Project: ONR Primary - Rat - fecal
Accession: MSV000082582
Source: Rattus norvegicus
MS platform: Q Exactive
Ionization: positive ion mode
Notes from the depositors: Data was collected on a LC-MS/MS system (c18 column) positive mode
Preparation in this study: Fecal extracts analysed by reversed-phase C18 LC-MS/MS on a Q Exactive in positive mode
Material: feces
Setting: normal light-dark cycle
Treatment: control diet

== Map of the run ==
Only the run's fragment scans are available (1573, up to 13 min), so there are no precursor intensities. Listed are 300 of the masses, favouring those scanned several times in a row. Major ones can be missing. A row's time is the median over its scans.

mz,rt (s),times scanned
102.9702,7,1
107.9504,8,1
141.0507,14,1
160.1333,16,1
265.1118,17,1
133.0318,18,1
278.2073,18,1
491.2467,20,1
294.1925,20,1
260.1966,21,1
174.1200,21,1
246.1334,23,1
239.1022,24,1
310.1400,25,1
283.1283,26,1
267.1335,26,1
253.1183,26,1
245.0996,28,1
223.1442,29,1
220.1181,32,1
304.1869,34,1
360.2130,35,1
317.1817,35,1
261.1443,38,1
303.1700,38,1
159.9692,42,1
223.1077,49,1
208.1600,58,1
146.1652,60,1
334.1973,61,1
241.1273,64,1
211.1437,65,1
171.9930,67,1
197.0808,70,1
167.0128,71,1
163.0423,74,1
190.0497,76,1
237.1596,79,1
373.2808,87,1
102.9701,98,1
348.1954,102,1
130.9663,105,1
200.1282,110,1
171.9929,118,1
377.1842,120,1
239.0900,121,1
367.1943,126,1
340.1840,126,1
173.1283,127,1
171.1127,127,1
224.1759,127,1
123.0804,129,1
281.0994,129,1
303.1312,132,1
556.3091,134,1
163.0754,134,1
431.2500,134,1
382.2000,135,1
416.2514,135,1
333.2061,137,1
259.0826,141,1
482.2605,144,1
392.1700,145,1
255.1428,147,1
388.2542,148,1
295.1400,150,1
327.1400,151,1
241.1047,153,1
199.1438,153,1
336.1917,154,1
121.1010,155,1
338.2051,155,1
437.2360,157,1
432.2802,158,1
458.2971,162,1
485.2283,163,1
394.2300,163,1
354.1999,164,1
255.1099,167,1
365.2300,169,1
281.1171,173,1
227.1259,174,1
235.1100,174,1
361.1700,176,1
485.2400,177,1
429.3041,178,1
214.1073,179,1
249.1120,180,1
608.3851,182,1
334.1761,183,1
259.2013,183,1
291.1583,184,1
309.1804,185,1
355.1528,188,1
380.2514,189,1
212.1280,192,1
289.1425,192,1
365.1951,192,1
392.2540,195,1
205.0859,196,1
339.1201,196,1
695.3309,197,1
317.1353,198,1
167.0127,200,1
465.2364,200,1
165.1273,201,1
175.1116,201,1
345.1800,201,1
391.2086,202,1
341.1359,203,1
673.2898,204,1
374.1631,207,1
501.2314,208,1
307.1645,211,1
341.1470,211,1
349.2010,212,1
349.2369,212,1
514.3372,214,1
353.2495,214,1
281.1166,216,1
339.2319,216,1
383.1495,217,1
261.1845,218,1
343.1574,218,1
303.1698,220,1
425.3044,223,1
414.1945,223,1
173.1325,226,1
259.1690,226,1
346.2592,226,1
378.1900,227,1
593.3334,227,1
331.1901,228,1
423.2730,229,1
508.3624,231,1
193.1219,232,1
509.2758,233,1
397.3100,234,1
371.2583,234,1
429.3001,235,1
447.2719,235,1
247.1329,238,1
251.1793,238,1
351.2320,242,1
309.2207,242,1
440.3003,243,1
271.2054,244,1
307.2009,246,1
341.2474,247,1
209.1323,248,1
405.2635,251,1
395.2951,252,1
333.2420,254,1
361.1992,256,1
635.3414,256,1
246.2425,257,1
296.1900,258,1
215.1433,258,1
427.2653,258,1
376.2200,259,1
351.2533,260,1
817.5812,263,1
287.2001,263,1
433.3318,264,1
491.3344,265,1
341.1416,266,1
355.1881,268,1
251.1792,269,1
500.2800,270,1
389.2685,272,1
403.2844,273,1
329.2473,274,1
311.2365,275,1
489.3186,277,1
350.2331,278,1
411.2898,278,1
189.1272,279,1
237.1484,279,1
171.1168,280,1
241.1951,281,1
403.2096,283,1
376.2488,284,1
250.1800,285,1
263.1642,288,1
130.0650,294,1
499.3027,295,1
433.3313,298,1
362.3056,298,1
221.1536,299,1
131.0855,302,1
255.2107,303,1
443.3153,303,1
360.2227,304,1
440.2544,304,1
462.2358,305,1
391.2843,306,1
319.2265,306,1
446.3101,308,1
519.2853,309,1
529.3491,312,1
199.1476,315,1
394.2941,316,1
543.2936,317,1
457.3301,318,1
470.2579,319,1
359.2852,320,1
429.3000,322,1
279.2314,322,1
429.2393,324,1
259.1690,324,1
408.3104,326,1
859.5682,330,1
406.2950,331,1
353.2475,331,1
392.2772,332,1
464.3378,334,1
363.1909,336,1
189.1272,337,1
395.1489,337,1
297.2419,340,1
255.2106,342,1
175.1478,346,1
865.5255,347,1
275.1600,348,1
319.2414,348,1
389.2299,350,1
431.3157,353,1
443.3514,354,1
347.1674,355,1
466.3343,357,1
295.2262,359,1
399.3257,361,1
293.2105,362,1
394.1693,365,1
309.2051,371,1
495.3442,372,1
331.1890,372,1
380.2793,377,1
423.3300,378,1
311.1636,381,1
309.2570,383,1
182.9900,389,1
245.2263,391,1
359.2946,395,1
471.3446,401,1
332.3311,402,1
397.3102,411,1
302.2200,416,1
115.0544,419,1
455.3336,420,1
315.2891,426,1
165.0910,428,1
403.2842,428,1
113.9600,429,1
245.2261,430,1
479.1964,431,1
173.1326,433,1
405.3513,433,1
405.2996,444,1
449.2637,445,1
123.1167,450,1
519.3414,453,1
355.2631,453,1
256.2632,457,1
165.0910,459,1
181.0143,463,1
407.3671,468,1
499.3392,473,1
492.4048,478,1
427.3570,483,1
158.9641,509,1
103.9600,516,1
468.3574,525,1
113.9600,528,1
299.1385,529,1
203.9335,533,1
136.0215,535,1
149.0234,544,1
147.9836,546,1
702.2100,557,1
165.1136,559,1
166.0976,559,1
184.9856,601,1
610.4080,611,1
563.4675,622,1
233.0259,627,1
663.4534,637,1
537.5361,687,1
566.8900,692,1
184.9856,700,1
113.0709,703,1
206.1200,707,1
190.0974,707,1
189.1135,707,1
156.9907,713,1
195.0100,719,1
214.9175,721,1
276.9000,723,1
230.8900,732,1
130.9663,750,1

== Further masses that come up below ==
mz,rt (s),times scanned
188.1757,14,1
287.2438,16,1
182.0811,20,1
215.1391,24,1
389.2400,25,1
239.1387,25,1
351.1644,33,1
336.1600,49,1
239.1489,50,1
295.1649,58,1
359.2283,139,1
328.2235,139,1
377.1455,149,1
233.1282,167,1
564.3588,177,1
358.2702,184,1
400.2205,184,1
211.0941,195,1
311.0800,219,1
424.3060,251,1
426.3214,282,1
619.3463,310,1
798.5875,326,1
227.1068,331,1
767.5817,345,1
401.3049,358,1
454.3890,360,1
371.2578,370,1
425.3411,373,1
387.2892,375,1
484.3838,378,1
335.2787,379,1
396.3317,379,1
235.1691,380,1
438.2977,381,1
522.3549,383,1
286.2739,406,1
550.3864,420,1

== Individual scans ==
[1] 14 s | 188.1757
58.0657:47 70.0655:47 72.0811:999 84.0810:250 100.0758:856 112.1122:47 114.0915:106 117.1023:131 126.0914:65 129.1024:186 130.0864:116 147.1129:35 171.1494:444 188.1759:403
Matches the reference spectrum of N1-Acetylspermidine. Formula C9H21N3O, ion [M+H]+, structure CC(=O)NCCCNCCCCN.
Peak formulas, by exact mass:
- 58.0657 = C3H8N+
- 70.0655 = C4H8N+
- 72.0811 = C4H10N+
- 84.0810 = C5H10N+
- 100.0758 = C5H10NO+
- 112.1122 = C7H14N+
- 114.0915 = C6H12NO+
- 117.1023 = C5H13N2O+
- 129.1024 = C6H13N2O+
- 171.1494 = C9H19N2O+
- 188.1759 = C9H22N3O+ (precursor)

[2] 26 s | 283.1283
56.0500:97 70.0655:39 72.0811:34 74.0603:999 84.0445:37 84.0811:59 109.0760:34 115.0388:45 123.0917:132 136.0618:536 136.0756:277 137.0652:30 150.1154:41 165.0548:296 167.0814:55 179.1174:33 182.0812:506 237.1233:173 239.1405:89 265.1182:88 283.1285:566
[M+H]+ of C13H18N2O5; probably Thr-Tyr, CC(O)C(N)C(=O)NC(Cc1ccc(O)cc1)C(=O)O or a near isomer.
Peak formulas, by exact mass:
- 56.0500 = C3H6N+
- 74.0603 = C3H8NO+
- 84.0811 = C5H10N+
- 115.0388 = C5H7O3+
- 123.0917 = C7H11N2+
- 136.0756 = C8H10NO+
- 165.0548 = C9H9O3+
- 167.0814 = C8H11N2O2+
- 182.0812 = C9H12NO3+
- 237.1233 = C12H17N2O3+
- 265.1182 = C13H17N2O4+
- 283.1285 = C13H19N2O5+ (precursor)

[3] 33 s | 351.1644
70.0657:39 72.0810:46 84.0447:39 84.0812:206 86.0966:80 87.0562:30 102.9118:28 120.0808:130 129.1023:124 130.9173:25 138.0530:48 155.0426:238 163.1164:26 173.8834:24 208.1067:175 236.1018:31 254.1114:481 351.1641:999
Tentatively Asn-Val-Pro, CC(C)C(NC(=O)C(N)CC(N)=O)C(=O)N1CCCC1C(=O)O or a related isomer (C14H24N4O5, [M+Na]+).
Peak formulas, by exact mass:
- 70.0657 = C4H8N+
- 72.0810 = C4H10N+
- 84.0447 = C4H6NO+
- 84.0812 = C5H10N+
- 86.0966 = C5H12N+
- 87.0562 = C3H7N2O+
- 120.0808 = C8H10N+
- 129.1023 = C6H13N2O+
- 138.0530 = C5H9NNaO2+
- 155.0426 = C4H8N2NaO3+
- 208.1067 = C8H15N3NaO2+
- 254.1114 = C9H17N3NaO4+
- 351.1641 = C14H24N4NaO5+ (precursor)

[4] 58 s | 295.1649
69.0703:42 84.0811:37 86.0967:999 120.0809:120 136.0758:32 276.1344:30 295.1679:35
Tentatively H-Leu-Tyr-OH, CC(C)CC(N)C(=O)NC(Cc1ccc(O)cc1)C(=O)O or a related isomer (C15H22N2O4, [M+H]+).
Peak formulas, by exact mass:
- 69.0703 = C5H9+
- 86.0967 = C5H12N+
- 120.0809 = C8H10N+
- 295.1679 = C15H23N2O4+ (precursor)

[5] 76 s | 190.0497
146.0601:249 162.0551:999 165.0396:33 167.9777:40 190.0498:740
[M+H]+ of C10H7NO3, probably Kynurenic acid, O=C(O)c1cc(=O)c2ccccc2[nH]1.
Structure candidates for C10H7NO3 [M+H]+, most likely first:
- 76% Kynurenic acid, O=C(O)c1cc(=O)c2ccccc2[nH]1
- 24% not listed
Peak formulas, by exact mass:
- 146.0601 = C9H8NO+
- 162.0551 = C9H8NO2+
- 190.0498 = C10H8NO3+ (precursor)

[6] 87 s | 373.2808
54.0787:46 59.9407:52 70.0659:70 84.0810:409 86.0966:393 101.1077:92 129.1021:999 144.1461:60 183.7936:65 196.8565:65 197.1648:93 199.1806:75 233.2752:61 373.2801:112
Tentatively Leu-Lys-Leu, CC(C)CC(N)C(=O)NC(CCCCN)C(=O)NC(CC(C)C)C(=O)O or a related isomer (C18H36N4O4, [M+H]+).
Peak formulas, by exact mass:
- 70.0659 = C4H8N+
- 84.0810 = C5H10N+
- 86.0966 = C5H12N+
- 101.1077 = C5H13N2+
- 129.1021 = C6H13N2O+
- 197.1648 = C11H21N2O+
- 199.1806 = C11H23N2O+
- 373.2801 = C18H37N4O4+ (precursor)

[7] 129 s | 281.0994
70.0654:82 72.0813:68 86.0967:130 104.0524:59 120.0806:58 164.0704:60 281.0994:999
Tentatively H-met-met-oh, CSCCC(N)C(=O)NC(CCSC)C(=O)O or a related isomer (C10H20N2O3S2, [M+H]+). A better scan would help confirm this.
Peak formulas, by exact mass:
- 70.0654 = C4H8N+
- 72.0813 = C4H10N+
- 86.0967 = C5H12N+
- 104.0524 = C4H10NS+
- 120.0806 = C8H10N+
- 281.0994 = C10H21N2O3S2+ (precursor)

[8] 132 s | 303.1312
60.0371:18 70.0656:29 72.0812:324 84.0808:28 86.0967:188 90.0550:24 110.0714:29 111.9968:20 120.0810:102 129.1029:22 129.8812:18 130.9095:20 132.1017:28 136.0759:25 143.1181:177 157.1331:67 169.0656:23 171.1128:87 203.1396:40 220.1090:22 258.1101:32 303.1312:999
[M+Na]+ of C14H20N2O4; probably Tyrosyl-Valine, CC(C)C(NC(=O)C(N)Cc1ccc(O)cc1)C(=O)O or a near isomer. This ion alone may not settle the call.
Peak formulas, by exact mass:
- 70.0656 = C4H8N+
- 72.0812 = C4H10N+
- 84.0808 = C5H10N+
- 86.0967 = C5H12N+
- 90.0550 = C3H8NO2+
- 120.0810 = C8H10N+
- 129.1029 = C6H13N2O+
- 132.1017 = C6H14NO2+
- 136.0759 = C8H10NO+
- 143.1181 = C7H15N2O+
- 157.1331 = C8H17N2O+
- 169.0656 = C12H9O+
- 171.1128 = C8H15N2O2+
- 258.1101 = C13H17NNaO3+
- 303.1312 = C14H20N2NaO4+ (precursor)

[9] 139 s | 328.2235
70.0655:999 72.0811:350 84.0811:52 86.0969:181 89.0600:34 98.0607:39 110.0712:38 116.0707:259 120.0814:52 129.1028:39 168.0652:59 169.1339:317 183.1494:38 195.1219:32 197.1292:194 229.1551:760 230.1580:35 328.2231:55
Tentatively Diprotin B, CC(C)CC(NC(=O)C1CCCN1C(=O)C(N)C(C)C)C(=O)O or a related isomer (C16H29N3O4, [M+H]+).
Structure candidates for C16H29N3O4 [M+H]+, most likely first:
- 30% Diprotin B, CC(C)CC(NC(=O)C1CCCN1C(=O)C(N)C(C)C)C(=O)O
- 11% CCC(C)C(NC(=O)C1CCCN1C(=O)C(N)C(C)C)C(=O)O
- 59% not listed
Peak formulas, by exact mass:
- 70.0655 = C4H8N+
- 72.0811 = C4H10N+
- 84.0811 = C5H10N+
- 86.0969 = C5H12N+
- 116.0707 = C5H10NO2+
- 120.0814 = C8H10N+
- 168.0652 = C8H10NO3+
- 169.1339 = C9H17N2O+
- 197.1292 = C10H17N2O2+
- 229.1551 = C11H21N2O3+
- 328.2231 = C16H30N3O4+ (precursor)

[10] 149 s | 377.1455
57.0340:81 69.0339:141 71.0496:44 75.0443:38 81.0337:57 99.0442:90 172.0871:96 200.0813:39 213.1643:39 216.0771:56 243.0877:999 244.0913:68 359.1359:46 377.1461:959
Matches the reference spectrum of Riboflavin. Formula C17H20N4O6, ion [M+H]+, structure Cc1cc2nc3c(=O)[nH]c(=O)nc-3n(CC(O)C(O)C(O)CO)c2cc1C.
Peak formulas, by exact mass:
- 57.0340 = C3H5O+
- 69.0339 = C4H5O+
- 71.0496 = C4H7O+
- 75.0443 = C3H7O2+
- 81.0337 = C5H5O+
- 99.0442 = C5H7O2+
- 172.0871 = C10H10N3+
- 200.0813 = C11H10N3O+
- 216.0771 = C11H10N3O2+
- 243.0877 = C12H11N4O2+
- 359.1359 = C17H19N4O5+
- 377.1461 = C17H21N4O6+ (precursor)

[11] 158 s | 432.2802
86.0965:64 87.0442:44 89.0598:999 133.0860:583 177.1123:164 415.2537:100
[M+NH4]+ of C18H38O10, probably Nonaethylene glycol, OCCOCCOCCOCCOCCOCCOCCOCCOCCO.
Structure candidates for C18H38O10 [M+NH4]+, most likely first:
- 88% Nonaethylene glycol, OCCOCCOCCOCCOCCOCCOCCOCCOCCO
- 12% not listed
Peak formulas, by exact mass:
- 87.0442 = C4H7O2+
- 89.0598 = C4H9O2+
- 133.0860 = C6H13O3+
- 177.1123 = C8H17O4+
- 415.2537 = C18H39O10+

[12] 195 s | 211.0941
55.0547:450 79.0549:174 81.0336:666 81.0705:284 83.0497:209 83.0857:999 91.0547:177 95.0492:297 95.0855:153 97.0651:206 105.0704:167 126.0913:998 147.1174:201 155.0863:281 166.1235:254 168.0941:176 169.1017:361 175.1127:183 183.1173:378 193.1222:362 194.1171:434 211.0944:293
Tentatively Azelaic acid, O=C(O)CCCCCCCC(=O)O or a related isomer (C9H16O4, [M+Na]+).
Structure candidates for C9H16O4 [M+Na]+, most likely first:
- 27% Azelaic acid, O=C(O)CCCCCCCC(=O)O
- 5% Suberic acid monomethyl ester, COC(=O)CCCCCCC(=O)O
- 68% not listed
Peak formulas, by exact mass:
- 55.0547 = C4H7+
- 79.0549 = C6H7+
- 81.0336 = C5H5O+
- 81.0705 = C6H9+
- 83.0497 = C5H7O+
- 83.0857 = C6H11+
- 91.0547 = C7H7+
- 95.0492 = C6H7O+
- 95.0855 = C7H11+
- 97.0651 = C6H9O+
- 105.0704 = C8H9+
- 211.0944 = C9H16NaO4+ (precursor)

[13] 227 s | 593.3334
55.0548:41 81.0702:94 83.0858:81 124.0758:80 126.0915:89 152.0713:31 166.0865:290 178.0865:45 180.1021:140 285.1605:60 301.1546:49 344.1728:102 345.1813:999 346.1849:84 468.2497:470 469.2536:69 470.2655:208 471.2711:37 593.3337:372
[M+H]+ of C33H44N4O6; best candidate, uncertain: Urobilinogen, CCC1=C(C)C(Cc2[nH]c(Cc3[nH]c(CC4NC(=O)C(C)=C4CC)c(C)c3CCC(=O)O)c(CCC(=O)O)c2C)NC1=O.
Structure candidates for C33H44N4O6 [M+H]+, most likely first:
- 54% Urobilinogen, CCC1=C(C)C(Cc2[nH]c(Cc3[nH]c(CC4NC(=O)C(C)=C4CC)c(C)c3CCC(=O)O)c(CCC(=O)O)c2C)NC1=O
- 46% not listed
Peak formulas, by exact mass:
- 55.0548 = C4H7+
- 81.0702 = C6H9+
- 83.0858 = C6H11+
- 124.0758 = C7H10NO+
- 126.0915 = C7H12NO+
- 166.0865 = C9H12NO2+
- 178.0865 = C10H12NO2+
- 180.1021 = C10H14NO2+
- 285.1605 = C17H21N2O2+
- 301.1546 = C17H21N2O3+
- 344.1728 = C19H24N2O4+•
- 345.1813 = C19H25N2O4+
- 468.2497 = C26H34N3O5+
- 470.2655 = C26H36N3O5+
- 593.3337 = C33H45N4O6+ (precursor)

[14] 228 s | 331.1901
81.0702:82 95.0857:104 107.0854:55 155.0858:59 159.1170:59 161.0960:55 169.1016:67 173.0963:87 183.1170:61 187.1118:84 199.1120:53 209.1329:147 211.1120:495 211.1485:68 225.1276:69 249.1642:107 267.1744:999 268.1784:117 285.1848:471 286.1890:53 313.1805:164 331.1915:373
Tentatively 15-Hydroxy-7-oxodehydroabietic acid, CC(C)(O)c1ccc2c(c1)C(=O)CC1C(C)(C(=O)O)CCCC21C or a related isomer (C20H26O4, [M+H]+). Class: Prenol lipids.
Structure candidates for C20H26O4 [M+H]+, most likely first:
- 24% 15-Hydroxy-7-oxodehydroabietic acid, CC(C)(O)c1ccc2c(c1)C(=O)CC1C(C)(C(=O)O)CCCC21C
- 12% C=C(CO)c1ccc2c(c1)C(O)CC1C(C)(C(=O)O)CCCC21C
- 64% not listed
Peak formulas, by exact mass:
- 81.0702 = C6H9+
- 95.0857 = C7H11+
- 107.0854 = C8H11+
- 155.0858 = C12H11+
- 159.1170 = C12H15+
- 161.0960 = C11H13O+
- 169.1016 = C13H13+
- 173.0963 = C12H13O+
- 183.1170 = C14H15+
- 187.1118 = C13H15O+
- 199.1120 = C14H15O+
- 209.1329 = C16H17+
- 211.1120 = C15H15O+
- 211.1485 = C16H19+
- 225.1276 = C16H17O+
- 249.1642 = C19H21+
- 267.1744 = C19H23O+
- 285.1848 = C19H25O2+
- 313.1805 = C20H25O3+
- 331.1915 = C20H27O4+ (precursor)

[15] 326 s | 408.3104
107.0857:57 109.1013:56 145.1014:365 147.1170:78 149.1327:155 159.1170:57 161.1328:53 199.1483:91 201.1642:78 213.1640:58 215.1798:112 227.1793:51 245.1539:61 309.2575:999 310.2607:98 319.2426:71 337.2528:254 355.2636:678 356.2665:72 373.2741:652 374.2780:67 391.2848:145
Tentative: 12-Ketolithocholic acid (C24H38O4, [M+NH4]+), CC(CCC(=O)O)C1CCC2C3CCC4CC(O)CCC4(C)C3CC(=O)C12C, or a close isomer.
Peak formulas, by exact mass:
- 107.0857 = C8H11+
- 109.1013 = C8H13+
- 145.1014 = C11H13+
- 147.1170 = C11H15+
- 149.1327 = C11H17+
- 159.1170 = C12H15+
- 161.1328 = C12H17+
- 199.1483 = C15H19+
- 201.1642 = C15H21+
- 213.1640 = C16H21+
- 215.1798 = C16H23+
- 309.2575 = C23H33+
- 337.2528 = C24H33O+
- 355.2636 = C24H35O2+
- 373.2741 = C24H37O3+
- 391.2848 = C24H39O4+

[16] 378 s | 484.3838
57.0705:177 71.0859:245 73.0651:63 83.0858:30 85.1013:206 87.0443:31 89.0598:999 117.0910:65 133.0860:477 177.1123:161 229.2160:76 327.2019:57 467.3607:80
Tentatively CCCCCCCCCCOCCOCCOCCOCCOCCOCCOCCO or a related isomer (C24H50O8, [M+NH4]+).
Peak formulas, by exact mass:
- 57.0705 = C4H9+
- 71.0859 = C5H11+
- 73.0651 = C4H9O+
- 85.1013 = C6H13+
- 89.0598 = C4H9O2+
- 117.0910 = C6H13O2+
- 133.0860 = C6H13O3+
- 177.1123 = C8H17O4+
- 229.2160 = C14H29O2+
- 327.2019 = C14H31O8+

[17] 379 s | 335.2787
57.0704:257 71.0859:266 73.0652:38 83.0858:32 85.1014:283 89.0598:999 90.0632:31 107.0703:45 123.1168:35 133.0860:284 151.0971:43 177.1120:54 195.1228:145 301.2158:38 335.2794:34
Tentatively 2-[2-[2-(2-decoxyethoxy)ethoxy]ethoxy]ethanol, CCCCCCCCCCOCCOCCOCCOCCO or a related isomer (C18H38O5, [M+H]+).
Peak formulas, by exact mass:
- 57.0704 = C4H9+
- 71.0859 = C5H11+
- 85.1014 = C6H13+
- 107.0703 = C4H11O3+
- 151.0971 = C6H15O4+
- 195.1228 = C8H19O5+
- 335.2794 = C18H39O5+ (precursor)

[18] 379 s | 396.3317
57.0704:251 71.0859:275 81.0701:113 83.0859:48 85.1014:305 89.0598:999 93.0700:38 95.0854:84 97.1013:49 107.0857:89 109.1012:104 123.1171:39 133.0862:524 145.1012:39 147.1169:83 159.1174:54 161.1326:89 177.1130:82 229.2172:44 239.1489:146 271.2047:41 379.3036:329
Tentatively 2-[2-[2-[2-(2-decoxyethoxy)ethoxy]ethoxy]ethoxy]ethanol, CCCCCCCCCCOCCOCCOCCOCCOCCO or a related isomer (C20H42O6, [M+NH4]+).
Structure candidates for C20H42O6 [M+NH4]+, most likely first:
- 42% 2-[2-[2-[2-(2-decoxyethoxy)ethoxy]ethoxy]ethoxy]ethanol, CCCCCCCCCCOCCOCCOCCOCCOCCO
- 3% CCCCCCC(C)CCOCCOCCOCCOCCOCCO
- 55% not listed
Peak formulas, by exact mass:
- 57.0704 = C4H9+
- 71.0859 = C5H11+
- 81.0701 = C6H9+
- 83.0859 = C6H11+
- 85.1014 = C6H13+
- 89.0598 = C4H9O2+
- 95.0854 = C7H11+
- 97.1013 = C7H13+
- 107.0857 = C8H11+
- 109.1012 = C8H13+
- 133.0862 = C6H13O3+
- 147.1169 = C11H15+
- 159.1174 = C12H15+
- 161.1326 = C12H17+
- 177.1130 = C8H17O4+
- 239.1489 = C10H23O6+

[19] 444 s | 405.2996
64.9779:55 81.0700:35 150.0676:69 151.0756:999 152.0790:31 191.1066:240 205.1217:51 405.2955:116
[M+H]+ of C25H40O4; probably 11'-Carboxy-gamma-chromanol, Cc1c(O)cc2c(c1C)OC(C)(CCCC(C)CCCC(C)CCC(=O)O)CC2 or a near isomer.
Peak formulas, by exact mass:
- 151.0756 = C9H11O2+
- 191.1066 = C12H15O2+
- 205.1217 = C13H17O2+

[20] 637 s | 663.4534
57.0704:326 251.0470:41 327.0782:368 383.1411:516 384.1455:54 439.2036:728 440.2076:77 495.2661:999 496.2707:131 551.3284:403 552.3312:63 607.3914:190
[M+H]+ of C42H63O4P, probably Tris(2,4-di-tert-butylphenyl)phosphate, CC(C)(C)c1ccc(OP(=O)(Oc2ccc(C(C)(C)C)cc2C(C)(C)C)Oc2ccc(C(C)(C)C)cc2C(C)(C)C)c(C(C)(C)C)c1.
Structure candidates for C42H63O4P [M+H]+, most likely first:
- 81% Tris(2,4-di-tert-butylphenyl)phosphate, CC(C)(C)c1ccc(OP(=O)(Oc2ccc(C(C)(C)C)cc2C(C)(C)C)Oc2ccc(C(C)(C)C)cc2C(C)(C)C)c(C(C)(C)C)c1
- 19% not listed
Peak formulas, by exact mass:
- 57.0704 = C4H9+
- 251.0470 = C12H12O4P+
- 327.0782 = C18H16O4P+
- 383.1411 = C22H24O4P+
- 439.2036 = C26H32O4P+
- 495.2661 = C30H40O4P+
- 551.3284 = C34H48O4P+
- 607.3914 = C38H56O4P+

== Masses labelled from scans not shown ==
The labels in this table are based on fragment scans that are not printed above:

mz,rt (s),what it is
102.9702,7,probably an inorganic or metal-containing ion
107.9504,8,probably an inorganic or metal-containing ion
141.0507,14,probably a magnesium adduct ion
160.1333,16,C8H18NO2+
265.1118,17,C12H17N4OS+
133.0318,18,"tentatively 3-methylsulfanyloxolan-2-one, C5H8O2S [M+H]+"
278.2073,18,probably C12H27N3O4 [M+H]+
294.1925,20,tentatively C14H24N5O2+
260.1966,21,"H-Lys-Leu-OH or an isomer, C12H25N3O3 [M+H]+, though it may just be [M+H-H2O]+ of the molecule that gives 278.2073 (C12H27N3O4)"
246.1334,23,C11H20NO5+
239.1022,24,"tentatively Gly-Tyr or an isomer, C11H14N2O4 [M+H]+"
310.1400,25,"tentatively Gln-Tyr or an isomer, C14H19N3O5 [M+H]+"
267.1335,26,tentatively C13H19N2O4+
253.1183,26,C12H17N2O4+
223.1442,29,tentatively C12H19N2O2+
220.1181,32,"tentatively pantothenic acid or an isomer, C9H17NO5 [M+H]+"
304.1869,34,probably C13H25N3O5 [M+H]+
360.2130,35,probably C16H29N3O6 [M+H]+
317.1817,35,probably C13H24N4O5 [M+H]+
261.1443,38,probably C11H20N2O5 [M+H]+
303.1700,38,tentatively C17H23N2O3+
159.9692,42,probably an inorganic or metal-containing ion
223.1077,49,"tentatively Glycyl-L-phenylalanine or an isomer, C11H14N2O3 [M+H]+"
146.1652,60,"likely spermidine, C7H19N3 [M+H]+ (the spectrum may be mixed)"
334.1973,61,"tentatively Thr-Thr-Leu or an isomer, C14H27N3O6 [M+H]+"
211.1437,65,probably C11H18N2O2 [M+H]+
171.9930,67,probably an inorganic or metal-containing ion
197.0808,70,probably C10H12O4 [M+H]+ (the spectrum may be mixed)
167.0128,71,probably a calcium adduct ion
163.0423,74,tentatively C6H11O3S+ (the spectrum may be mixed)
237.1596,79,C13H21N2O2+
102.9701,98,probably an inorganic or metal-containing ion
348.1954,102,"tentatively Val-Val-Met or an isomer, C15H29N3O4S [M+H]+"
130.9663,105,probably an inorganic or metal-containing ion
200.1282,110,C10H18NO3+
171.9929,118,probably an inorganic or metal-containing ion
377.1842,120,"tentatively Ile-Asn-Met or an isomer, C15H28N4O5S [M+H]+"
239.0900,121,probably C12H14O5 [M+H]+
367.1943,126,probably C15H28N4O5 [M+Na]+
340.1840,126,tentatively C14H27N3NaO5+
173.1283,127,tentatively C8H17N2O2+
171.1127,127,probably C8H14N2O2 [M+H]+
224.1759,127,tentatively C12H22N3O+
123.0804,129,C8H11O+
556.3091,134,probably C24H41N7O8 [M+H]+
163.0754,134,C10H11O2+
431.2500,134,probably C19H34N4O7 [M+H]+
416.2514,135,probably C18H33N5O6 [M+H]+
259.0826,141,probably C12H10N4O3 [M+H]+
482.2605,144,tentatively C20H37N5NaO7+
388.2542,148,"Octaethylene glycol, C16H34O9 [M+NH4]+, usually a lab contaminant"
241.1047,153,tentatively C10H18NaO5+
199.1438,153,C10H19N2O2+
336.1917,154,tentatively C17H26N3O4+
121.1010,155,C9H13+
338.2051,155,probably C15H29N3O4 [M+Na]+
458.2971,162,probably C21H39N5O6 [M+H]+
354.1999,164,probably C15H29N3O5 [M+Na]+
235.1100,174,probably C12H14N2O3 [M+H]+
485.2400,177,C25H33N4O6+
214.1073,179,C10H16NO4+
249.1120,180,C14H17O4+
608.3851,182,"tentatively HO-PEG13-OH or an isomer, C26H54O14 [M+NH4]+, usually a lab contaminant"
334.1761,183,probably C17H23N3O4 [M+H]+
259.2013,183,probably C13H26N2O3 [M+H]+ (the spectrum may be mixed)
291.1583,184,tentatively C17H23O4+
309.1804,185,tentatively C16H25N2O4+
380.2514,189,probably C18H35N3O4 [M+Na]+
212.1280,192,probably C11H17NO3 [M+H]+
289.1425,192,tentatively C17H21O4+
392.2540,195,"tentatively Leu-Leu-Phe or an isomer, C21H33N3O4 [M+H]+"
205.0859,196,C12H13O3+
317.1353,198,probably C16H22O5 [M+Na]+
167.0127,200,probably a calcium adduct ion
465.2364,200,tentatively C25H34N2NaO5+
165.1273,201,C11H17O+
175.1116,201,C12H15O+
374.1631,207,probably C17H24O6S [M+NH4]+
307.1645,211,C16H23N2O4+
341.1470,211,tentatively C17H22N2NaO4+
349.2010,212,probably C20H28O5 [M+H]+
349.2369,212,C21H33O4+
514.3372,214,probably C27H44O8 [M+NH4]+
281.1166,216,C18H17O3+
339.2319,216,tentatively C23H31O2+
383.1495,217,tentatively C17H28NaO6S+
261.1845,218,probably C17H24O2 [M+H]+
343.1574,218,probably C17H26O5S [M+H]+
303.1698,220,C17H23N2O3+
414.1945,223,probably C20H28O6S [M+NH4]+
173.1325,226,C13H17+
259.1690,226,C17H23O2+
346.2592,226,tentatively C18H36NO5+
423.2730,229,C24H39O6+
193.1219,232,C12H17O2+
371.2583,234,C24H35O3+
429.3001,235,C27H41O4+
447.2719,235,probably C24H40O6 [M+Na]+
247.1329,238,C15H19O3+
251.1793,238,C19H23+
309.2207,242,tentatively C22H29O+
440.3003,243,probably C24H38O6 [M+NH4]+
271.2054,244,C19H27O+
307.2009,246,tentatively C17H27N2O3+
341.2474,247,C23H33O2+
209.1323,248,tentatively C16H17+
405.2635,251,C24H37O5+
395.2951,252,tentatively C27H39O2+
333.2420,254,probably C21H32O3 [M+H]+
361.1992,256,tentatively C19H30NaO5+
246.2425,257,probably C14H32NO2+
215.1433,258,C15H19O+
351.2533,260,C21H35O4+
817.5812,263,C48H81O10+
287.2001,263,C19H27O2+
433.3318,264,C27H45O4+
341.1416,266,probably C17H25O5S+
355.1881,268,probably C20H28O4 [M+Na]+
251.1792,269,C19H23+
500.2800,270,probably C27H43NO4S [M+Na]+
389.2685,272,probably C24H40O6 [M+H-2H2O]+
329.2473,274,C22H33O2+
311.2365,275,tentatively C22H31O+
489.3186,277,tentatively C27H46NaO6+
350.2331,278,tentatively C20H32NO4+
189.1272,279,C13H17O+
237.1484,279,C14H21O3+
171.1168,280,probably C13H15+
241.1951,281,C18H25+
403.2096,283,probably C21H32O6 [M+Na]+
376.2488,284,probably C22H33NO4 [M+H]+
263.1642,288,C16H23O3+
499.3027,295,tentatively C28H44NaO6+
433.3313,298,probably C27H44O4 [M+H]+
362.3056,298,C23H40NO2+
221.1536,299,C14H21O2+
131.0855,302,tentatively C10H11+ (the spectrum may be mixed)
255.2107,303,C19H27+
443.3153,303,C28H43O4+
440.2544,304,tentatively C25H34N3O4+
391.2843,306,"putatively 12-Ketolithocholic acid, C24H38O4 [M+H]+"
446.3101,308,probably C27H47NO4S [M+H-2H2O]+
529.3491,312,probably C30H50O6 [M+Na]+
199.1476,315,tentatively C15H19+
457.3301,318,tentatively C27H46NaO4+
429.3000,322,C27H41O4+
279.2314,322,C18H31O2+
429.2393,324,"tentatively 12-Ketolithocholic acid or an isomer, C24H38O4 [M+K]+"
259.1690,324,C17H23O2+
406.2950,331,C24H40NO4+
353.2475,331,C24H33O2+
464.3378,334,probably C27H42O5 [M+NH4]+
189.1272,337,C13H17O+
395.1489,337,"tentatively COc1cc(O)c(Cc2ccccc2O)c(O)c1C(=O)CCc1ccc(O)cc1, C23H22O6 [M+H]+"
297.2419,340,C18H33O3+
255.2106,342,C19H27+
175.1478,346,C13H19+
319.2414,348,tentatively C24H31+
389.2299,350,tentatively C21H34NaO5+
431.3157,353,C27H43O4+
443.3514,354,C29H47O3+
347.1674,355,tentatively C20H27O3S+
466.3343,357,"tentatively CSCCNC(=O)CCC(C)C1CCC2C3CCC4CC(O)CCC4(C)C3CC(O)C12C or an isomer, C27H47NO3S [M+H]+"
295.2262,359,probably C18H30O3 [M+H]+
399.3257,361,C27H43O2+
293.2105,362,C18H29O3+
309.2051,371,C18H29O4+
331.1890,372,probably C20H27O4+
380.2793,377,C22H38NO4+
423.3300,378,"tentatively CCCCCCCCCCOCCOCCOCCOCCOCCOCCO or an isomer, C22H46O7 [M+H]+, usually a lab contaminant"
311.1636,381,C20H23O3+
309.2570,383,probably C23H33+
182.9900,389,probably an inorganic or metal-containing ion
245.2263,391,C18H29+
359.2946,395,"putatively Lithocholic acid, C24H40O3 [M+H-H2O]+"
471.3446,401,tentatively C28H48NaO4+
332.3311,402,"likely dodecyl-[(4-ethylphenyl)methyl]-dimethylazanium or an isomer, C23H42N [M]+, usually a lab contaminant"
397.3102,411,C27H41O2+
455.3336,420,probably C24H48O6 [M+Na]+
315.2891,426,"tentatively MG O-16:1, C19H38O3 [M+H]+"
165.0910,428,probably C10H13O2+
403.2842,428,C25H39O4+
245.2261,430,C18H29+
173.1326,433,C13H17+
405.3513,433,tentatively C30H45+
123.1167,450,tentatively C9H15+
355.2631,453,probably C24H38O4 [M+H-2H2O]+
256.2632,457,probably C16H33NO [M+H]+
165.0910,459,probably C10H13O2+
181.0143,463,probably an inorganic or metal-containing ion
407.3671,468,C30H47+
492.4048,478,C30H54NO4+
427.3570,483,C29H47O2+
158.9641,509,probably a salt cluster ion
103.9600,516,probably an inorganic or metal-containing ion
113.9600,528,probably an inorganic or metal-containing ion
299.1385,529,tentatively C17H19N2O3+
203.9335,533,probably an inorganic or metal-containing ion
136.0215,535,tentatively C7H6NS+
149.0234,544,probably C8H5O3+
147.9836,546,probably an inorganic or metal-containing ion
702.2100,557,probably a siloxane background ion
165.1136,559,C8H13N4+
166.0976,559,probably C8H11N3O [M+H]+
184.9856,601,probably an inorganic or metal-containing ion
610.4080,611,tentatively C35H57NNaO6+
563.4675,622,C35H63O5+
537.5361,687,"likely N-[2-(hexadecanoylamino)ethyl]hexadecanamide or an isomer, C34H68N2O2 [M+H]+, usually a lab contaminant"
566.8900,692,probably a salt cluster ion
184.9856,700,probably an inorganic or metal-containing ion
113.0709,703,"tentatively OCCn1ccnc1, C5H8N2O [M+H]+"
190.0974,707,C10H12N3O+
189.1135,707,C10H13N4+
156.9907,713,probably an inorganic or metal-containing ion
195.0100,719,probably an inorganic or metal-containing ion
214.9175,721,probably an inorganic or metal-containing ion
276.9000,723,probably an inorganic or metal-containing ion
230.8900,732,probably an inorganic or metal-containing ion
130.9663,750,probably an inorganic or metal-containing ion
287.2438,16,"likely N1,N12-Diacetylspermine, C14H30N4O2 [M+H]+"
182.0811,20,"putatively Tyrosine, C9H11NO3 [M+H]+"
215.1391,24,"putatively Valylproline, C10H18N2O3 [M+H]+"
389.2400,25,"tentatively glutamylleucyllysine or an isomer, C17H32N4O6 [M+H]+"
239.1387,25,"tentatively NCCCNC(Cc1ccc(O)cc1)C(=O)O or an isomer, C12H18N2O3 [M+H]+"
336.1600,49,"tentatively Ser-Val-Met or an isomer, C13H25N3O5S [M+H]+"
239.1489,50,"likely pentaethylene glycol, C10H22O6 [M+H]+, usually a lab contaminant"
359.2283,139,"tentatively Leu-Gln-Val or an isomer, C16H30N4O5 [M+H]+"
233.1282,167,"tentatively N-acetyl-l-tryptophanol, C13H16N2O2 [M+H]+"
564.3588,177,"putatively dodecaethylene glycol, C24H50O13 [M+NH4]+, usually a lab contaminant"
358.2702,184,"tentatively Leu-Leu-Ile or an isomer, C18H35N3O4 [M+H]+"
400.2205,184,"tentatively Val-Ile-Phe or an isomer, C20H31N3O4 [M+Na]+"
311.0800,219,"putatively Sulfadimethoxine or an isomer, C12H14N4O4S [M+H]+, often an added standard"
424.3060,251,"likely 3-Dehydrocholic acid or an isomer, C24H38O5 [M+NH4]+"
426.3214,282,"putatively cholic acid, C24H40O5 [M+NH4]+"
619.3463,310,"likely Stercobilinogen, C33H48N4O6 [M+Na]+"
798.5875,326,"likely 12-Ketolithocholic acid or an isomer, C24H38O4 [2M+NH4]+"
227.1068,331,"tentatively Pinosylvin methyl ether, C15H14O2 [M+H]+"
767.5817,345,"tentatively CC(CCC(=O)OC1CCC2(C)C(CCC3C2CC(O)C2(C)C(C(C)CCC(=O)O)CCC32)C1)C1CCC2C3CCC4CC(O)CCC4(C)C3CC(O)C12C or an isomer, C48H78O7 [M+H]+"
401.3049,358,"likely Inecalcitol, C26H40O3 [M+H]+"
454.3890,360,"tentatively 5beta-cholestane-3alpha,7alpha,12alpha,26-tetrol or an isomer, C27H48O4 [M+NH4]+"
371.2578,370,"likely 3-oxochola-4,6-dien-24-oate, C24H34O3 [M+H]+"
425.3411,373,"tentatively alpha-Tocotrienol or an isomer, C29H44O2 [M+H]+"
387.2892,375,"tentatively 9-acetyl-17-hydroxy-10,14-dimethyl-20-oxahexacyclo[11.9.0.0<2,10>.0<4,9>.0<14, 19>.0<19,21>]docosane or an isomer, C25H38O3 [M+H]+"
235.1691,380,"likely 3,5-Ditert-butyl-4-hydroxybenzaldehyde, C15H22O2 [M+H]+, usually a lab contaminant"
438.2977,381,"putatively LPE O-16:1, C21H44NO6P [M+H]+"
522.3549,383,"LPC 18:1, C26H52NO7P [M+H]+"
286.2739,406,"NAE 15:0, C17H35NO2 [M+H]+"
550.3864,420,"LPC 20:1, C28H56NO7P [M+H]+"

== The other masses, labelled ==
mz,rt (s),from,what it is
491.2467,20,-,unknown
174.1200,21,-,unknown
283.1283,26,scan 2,"likely Thr-Tyr or an isomer, C13H18N2O5 [M+H]+"
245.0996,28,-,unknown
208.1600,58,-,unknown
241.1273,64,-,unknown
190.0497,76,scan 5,"likely Kynurenic acid, C10H7NO3 [M+H]+"
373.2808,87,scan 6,"tentatively Leu-Lys-Leu or an isomer, C18H36N4O4 [M+H]+"
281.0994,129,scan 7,"tentatively H-met-met-oh or an isomer, C10H20N2O3S2 [M+H]+"
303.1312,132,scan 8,"likely Tyrosyl-Valine or an isomer, C14H20N2O4 [M+Na]+"
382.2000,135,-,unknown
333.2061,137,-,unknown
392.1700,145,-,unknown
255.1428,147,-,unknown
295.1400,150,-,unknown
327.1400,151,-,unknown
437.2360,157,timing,"probably [M+Na]+ of the molecule that gives 432.2802 (likely Nonaethylene glycol), usually a lab contaminant"
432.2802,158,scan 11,"likely Nonaethylene glycol, C18H38O10 [M+NH4]+, usually a lab contaminant"
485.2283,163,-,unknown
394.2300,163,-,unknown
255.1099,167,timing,probably [M+Na]+ of the molecule that gives 233.1282 (tentatively N-acetyl-l-tryptophanol)
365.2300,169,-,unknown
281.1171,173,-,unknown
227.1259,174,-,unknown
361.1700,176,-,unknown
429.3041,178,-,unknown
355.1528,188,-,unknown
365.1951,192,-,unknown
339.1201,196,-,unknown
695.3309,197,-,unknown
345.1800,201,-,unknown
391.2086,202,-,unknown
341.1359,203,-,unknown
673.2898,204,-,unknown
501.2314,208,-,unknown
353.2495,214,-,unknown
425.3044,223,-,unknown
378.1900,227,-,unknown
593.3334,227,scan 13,"tentatively Urobilinogen, C33H44N4O6 [M+H]+"
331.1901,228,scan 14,"tentatively 15-Hydroxy-7-oxodehydroabietic acid or an isomer, C20H26O4 [M+H]+"
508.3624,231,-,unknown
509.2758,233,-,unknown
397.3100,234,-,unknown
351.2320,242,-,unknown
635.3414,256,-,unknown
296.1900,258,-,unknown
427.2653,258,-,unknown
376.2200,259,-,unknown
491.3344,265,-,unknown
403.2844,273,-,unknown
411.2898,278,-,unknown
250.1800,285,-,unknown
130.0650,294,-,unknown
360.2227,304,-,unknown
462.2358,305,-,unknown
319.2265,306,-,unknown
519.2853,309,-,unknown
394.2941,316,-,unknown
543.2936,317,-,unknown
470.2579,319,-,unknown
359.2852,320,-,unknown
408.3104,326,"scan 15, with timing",probably [M+NH4]+ of the molecule that gives 798.5875 (likely 12-Ketolithocholic acid or an isomer)
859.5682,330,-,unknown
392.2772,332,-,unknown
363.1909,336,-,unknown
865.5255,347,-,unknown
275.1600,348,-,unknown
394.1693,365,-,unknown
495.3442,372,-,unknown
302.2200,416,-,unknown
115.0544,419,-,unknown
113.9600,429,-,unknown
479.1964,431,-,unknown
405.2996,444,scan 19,"likely 11'-Carboxy-gamma-chromanol or an isomer, C25H40O4 [M+H]+"
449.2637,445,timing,probably [M+2Na-H]+ of the molecule that gives 405.2996 (likely 11'-Carboxy-gamma-chromanol or an isomer)
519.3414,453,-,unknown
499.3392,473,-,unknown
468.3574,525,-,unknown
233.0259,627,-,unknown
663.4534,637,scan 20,"likely Tris(2,4-di-tert-butylphenyl)phosphate, C42H63O4P [M+H]+, usually a lab contaminant"
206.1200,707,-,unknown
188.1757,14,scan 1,"putatively N1-Acetylspermidine, C9H21N3O [M+H]+"
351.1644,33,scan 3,"tentatively Asn-Val-Pro or an isomer, C14H24N4O5 [M+Na]+"
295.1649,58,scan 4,"tentatively H-Leu-Tyr-OH or an isomer, C15H22N2O4 [M+H]+"
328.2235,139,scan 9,"tentatively Diprotin B or an isomer, C16H29N3O4 [M+H]+"
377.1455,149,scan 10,"putatively Riboflavin, C17H20N4O6 [M+H]+"
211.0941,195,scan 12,"tentatively Azelaic acid or an isomer, C9H16O4 [M+Na]+"
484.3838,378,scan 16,"tentatively CCCCCCCCCCOCCOCCOCCOCCOCCOCCOCCO or an isomer, C24H50O8 [M+NH4]+, usually a lab contaminant"
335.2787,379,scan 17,"tentatively 2-[2-[2-(2-decoxyethoxy)ethoxy]ethoxy]ethanol or an isomer, C18H38O5 [M+H]+, usually a lab contaminant"
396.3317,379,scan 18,"tentatively 2-[2-[2-[2-(2-decoxyethoxy)ethoxy]ethoxy]ethoxy]ethanol or an isomer, C20H42O6 [M+NH4]+, usually a lab contaminant"

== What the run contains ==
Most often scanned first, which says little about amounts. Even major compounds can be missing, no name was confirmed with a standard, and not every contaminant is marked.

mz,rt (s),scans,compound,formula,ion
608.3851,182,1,"tentatively HO-PEG13-OH or an isomer, usually a lab contaminant",C26H54O14,[M+NH4]+
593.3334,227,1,tentatively Urobilinogen,C33H44N4O6,[M+H]+
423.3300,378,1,"tentatively CCCCCCCCCCOCCOCCOCCOCCOCCOCCO or an isomer, usually a lab contaminant",C22H46O7,[M+H]+
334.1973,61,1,tentatively Thr-Thr-Leu or an isomer,C14H27N3O6,[M+H]+
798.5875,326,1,likely 12-Ketolithocholic acid or an isomer,C24H38O4,[2M+NH4]+
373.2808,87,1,tentatively Leu-Lys-Leu or an isomer,C18H36N4O4,[M+H]+
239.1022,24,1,tentatively Gly-Tyr or an isomer,C11H14N2O4,[M+H]+
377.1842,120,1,tentatively Ile-Asn-Met or an isomer,C15H28N4O5S,[M+H]+
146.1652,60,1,likely spermidine (the spectrum may be mixed),C7H19N3,[M+H]+
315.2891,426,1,tentatively MG O-16:1,C19H38O3,[M+H]+
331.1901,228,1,tentatively 15-Hydroxy-7-oxodehydroabietic acid or an isomer,C20H26O4,[M+H]+
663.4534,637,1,"likely Tris(2,4-di-tert-butylphenyl)phosphate, usually a lab contaminant",C42H63O4P,[M+H]+
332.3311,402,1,"likely dodecyl-[(4-ethylphenyl)methyl]-dimethylazanium or an isomer, usually a lab contaminant",C23H42N,[M]+
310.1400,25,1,tentatively Gln-Tyr or an isomer,C14H19N3O5,[M+H]+
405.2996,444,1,likely 11'-Carboxy-gamma-chromanol or an isomer,C25H40O4,[M+H]+
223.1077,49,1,tentatively Glycyl-L-phenylalanine or an isomer,C11H14N2O3,[M+H]+
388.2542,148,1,"Octaethylene glycol, usually a lab contaminant",C16H34O9,[M+NH4]+
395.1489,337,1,tentatively COc1cc(O)c(Cc2ccccc2O)c(O)c1C(=O)CCc1ccc(O)cc1,C23H22O6,[M+H]+
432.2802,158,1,"likely Nonaethylene glycol, usually a lab contaminant",C18H38O10,[M+NH4]+
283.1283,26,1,likely Thr-Tyr or an isomer,C13H18N2O5,[M+H]+
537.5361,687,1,"likely N-[2-(hexadecanoylamino)ethyl]hexadecanamide or an isomer, usually a lab contaminant",C34H68N2O2,[M+H]+
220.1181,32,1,tentatively pantothenic acid or an isomer,C9H17NO5,[M+H]+
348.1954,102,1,tentatively Val-Val-Met or an isomer,C15H29N3O4S,[M+H]+
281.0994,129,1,tentatively H-met-met-oh or an isomer,C10H20N2O3S2,[M+H]+
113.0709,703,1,tentatively OCCn1ccnc1,C5H8N2O,[M+H]+
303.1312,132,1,likely Tyrosyl-Valine or an isomer,C14H20N2O4,[M+Na]+
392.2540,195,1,tentatively Leu-Leu-Phe or an isomer,C21H33N3O4,[M+H]+
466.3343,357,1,tentatively CSCCNC(=O)CCC(C)C1CCC2C3CCC4CC(O)CCC4(C)C3CC(O)C12C or an isomer,C27H47NO3S,[M+H]+
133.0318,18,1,tentatively 3-methylsulfanyloxolan-2-one,C5H8O2S,[M+H]+
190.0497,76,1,likely Kynurenic acid,C10H7NO3,[M+H]+
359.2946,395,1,putatively Lithocholic acid,C24H40O3,[M+H-H2O]+
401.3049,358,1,likely Inecalcitol,C26H40O3,[M+H]+
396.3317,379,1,"tentatively 2-[2-[2-[2-(2-decoxyethoxy)ethoxy]ethoxy]ethoxy]ethanol or an isomer, usually a lab contaminant",C20H42O6,[M+NH4]+
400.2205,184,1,tentatively Val-Ile-Phe or an isomer,C20H31N3O4,[M+Na]+
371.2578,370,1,"likely 3-oxochola-4,6-dien-24-oate",C24H34O3,[M+H]+
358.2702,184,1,tentatively Leu-Leu-Ile or an isomer,C18H35N3O4,[M+H]+
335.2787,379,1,"tentatively 2-[2-[2-(2-decoxyethoxy)ethoxy]ethoxy]ethanol or an isomer, usually a lab contaminant",C18H38O5,[M+H]+
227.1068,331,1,tentatively Pinosylvin methyl ether,C15H14O2,[M+H]+
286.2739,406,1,NAE 15:0,C17H35NO2,[M+H]+
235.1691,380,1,"likely 3,5-Ditert-butyl-4-hydroxybenzaldehyde, usually a lab contaminant",C15H22O2,[M+H]+
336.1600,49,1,tentatively Ser-Val-Met or an isomer,C13H25N3O5S,[M+H]+
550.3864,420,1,LPC 20:1,C28H56NO7P,[M+H]+
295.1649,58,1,tentatively H-Leu-Tyr-OH or an isomer,C15H22N2O4,[M+H]+
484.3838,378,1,"tentatively CCCCCCCCCCOCCOCCOCCOCCOCCOCCOCCO or an isomer, usually a lab contaminant",C24H50O8,[M+NH4]+
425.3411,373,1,tentatively alpha-Tocotrienol or an isomer,C29H44O2,[M+H]+
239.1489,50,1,"likely pentaethylene glycol, usually a lab contaminant",C10H22O6,[M+H]+
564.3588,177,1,"putatively dodecaethylene glycol, usually a lab contaminant",C24H50O13,[M+NH4]+
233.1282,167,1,tentatively N-acetyl-l-tryptophanol,C13H16N2O2,[M+H]+
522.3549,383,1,LPC 18:1,C26H52NO7P,[M+H]+
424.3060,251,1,likely 3-Dehydrocholic acid or an isomer,C24H38O5,[M+NH4]+
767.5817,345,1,tentatively CC(CCC(=O)OC1CCC2(C)C(CCC3C2CC(O)C2(C)C(C(C)CCC(=O)O)CCC32)C1)C1CCC2C3CCC4CC(O)CCC4(C)C3CC(O)C12C or an isomer,C48H78O7,[M+H]+
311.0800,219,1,"putatively Sulfadimethoxine or an isomer, often an added standard",C12H14N4O4S,[M+H]+
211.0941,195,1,tentatively Azelaic acid or an isomer,C9H16O4,[M+Na]+
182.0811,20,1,putatively Tyrosine,C9H11NO3,[M+H]+
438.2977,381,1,putatively LPE O-16:1,C21H44NO6P,[M+H]+
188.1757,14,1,putatively N1-Acetylspermidine,C9H21N3O,[M+H]+
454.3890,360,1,"tentatively 5beta-cholestane-3alpha,7alpha,12alpha,26-tetrol or an isomer",C27H48O4,[M+NH4]+
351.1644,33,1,tentatively Asn-Val-Pro or an isomer,C14H24N4O5,[M+Na]+
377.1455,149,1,putatively Riboflavin,C17H20N4O6,[M+H]+
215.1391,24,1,putatively Valylproline,C10H18N2O3,[M+H]+
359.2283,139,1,tentatively Leu-Gln-Val or an isomer,C16H30N4O5,[M+H]+
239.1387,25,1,tentatively NCCCNC(Cc1ccc(O)cc1)C(=O)O or an isomer,C12H18N2O3,[M+H]+
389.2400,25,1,tentatively glutamylleucyllysine or an isomer,C17H32N4O6,[M+H]+
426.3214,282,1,putatively cholic acid,C24H40O5,[M+NH4]+
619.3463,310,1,likely Stercobilinogen,C33H48N4O6,[M+Na]+
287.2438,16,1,"likely N1,N12-Diacetylspermine",C14H30N4O2,[M+H]+
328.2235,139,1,tentatively Diprotin B or an isomer,C16H29N3O4,[M+H]+
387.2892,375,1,"tentatively 9-acetyl-17-hydroxy-10,14-dimethyl-20-oxahexacyclo[11.9.0.0<2,10>.0<4,9>.0<14, 19>.0<19,21>]docosane or an isomer",C25H38O3,[M+H]+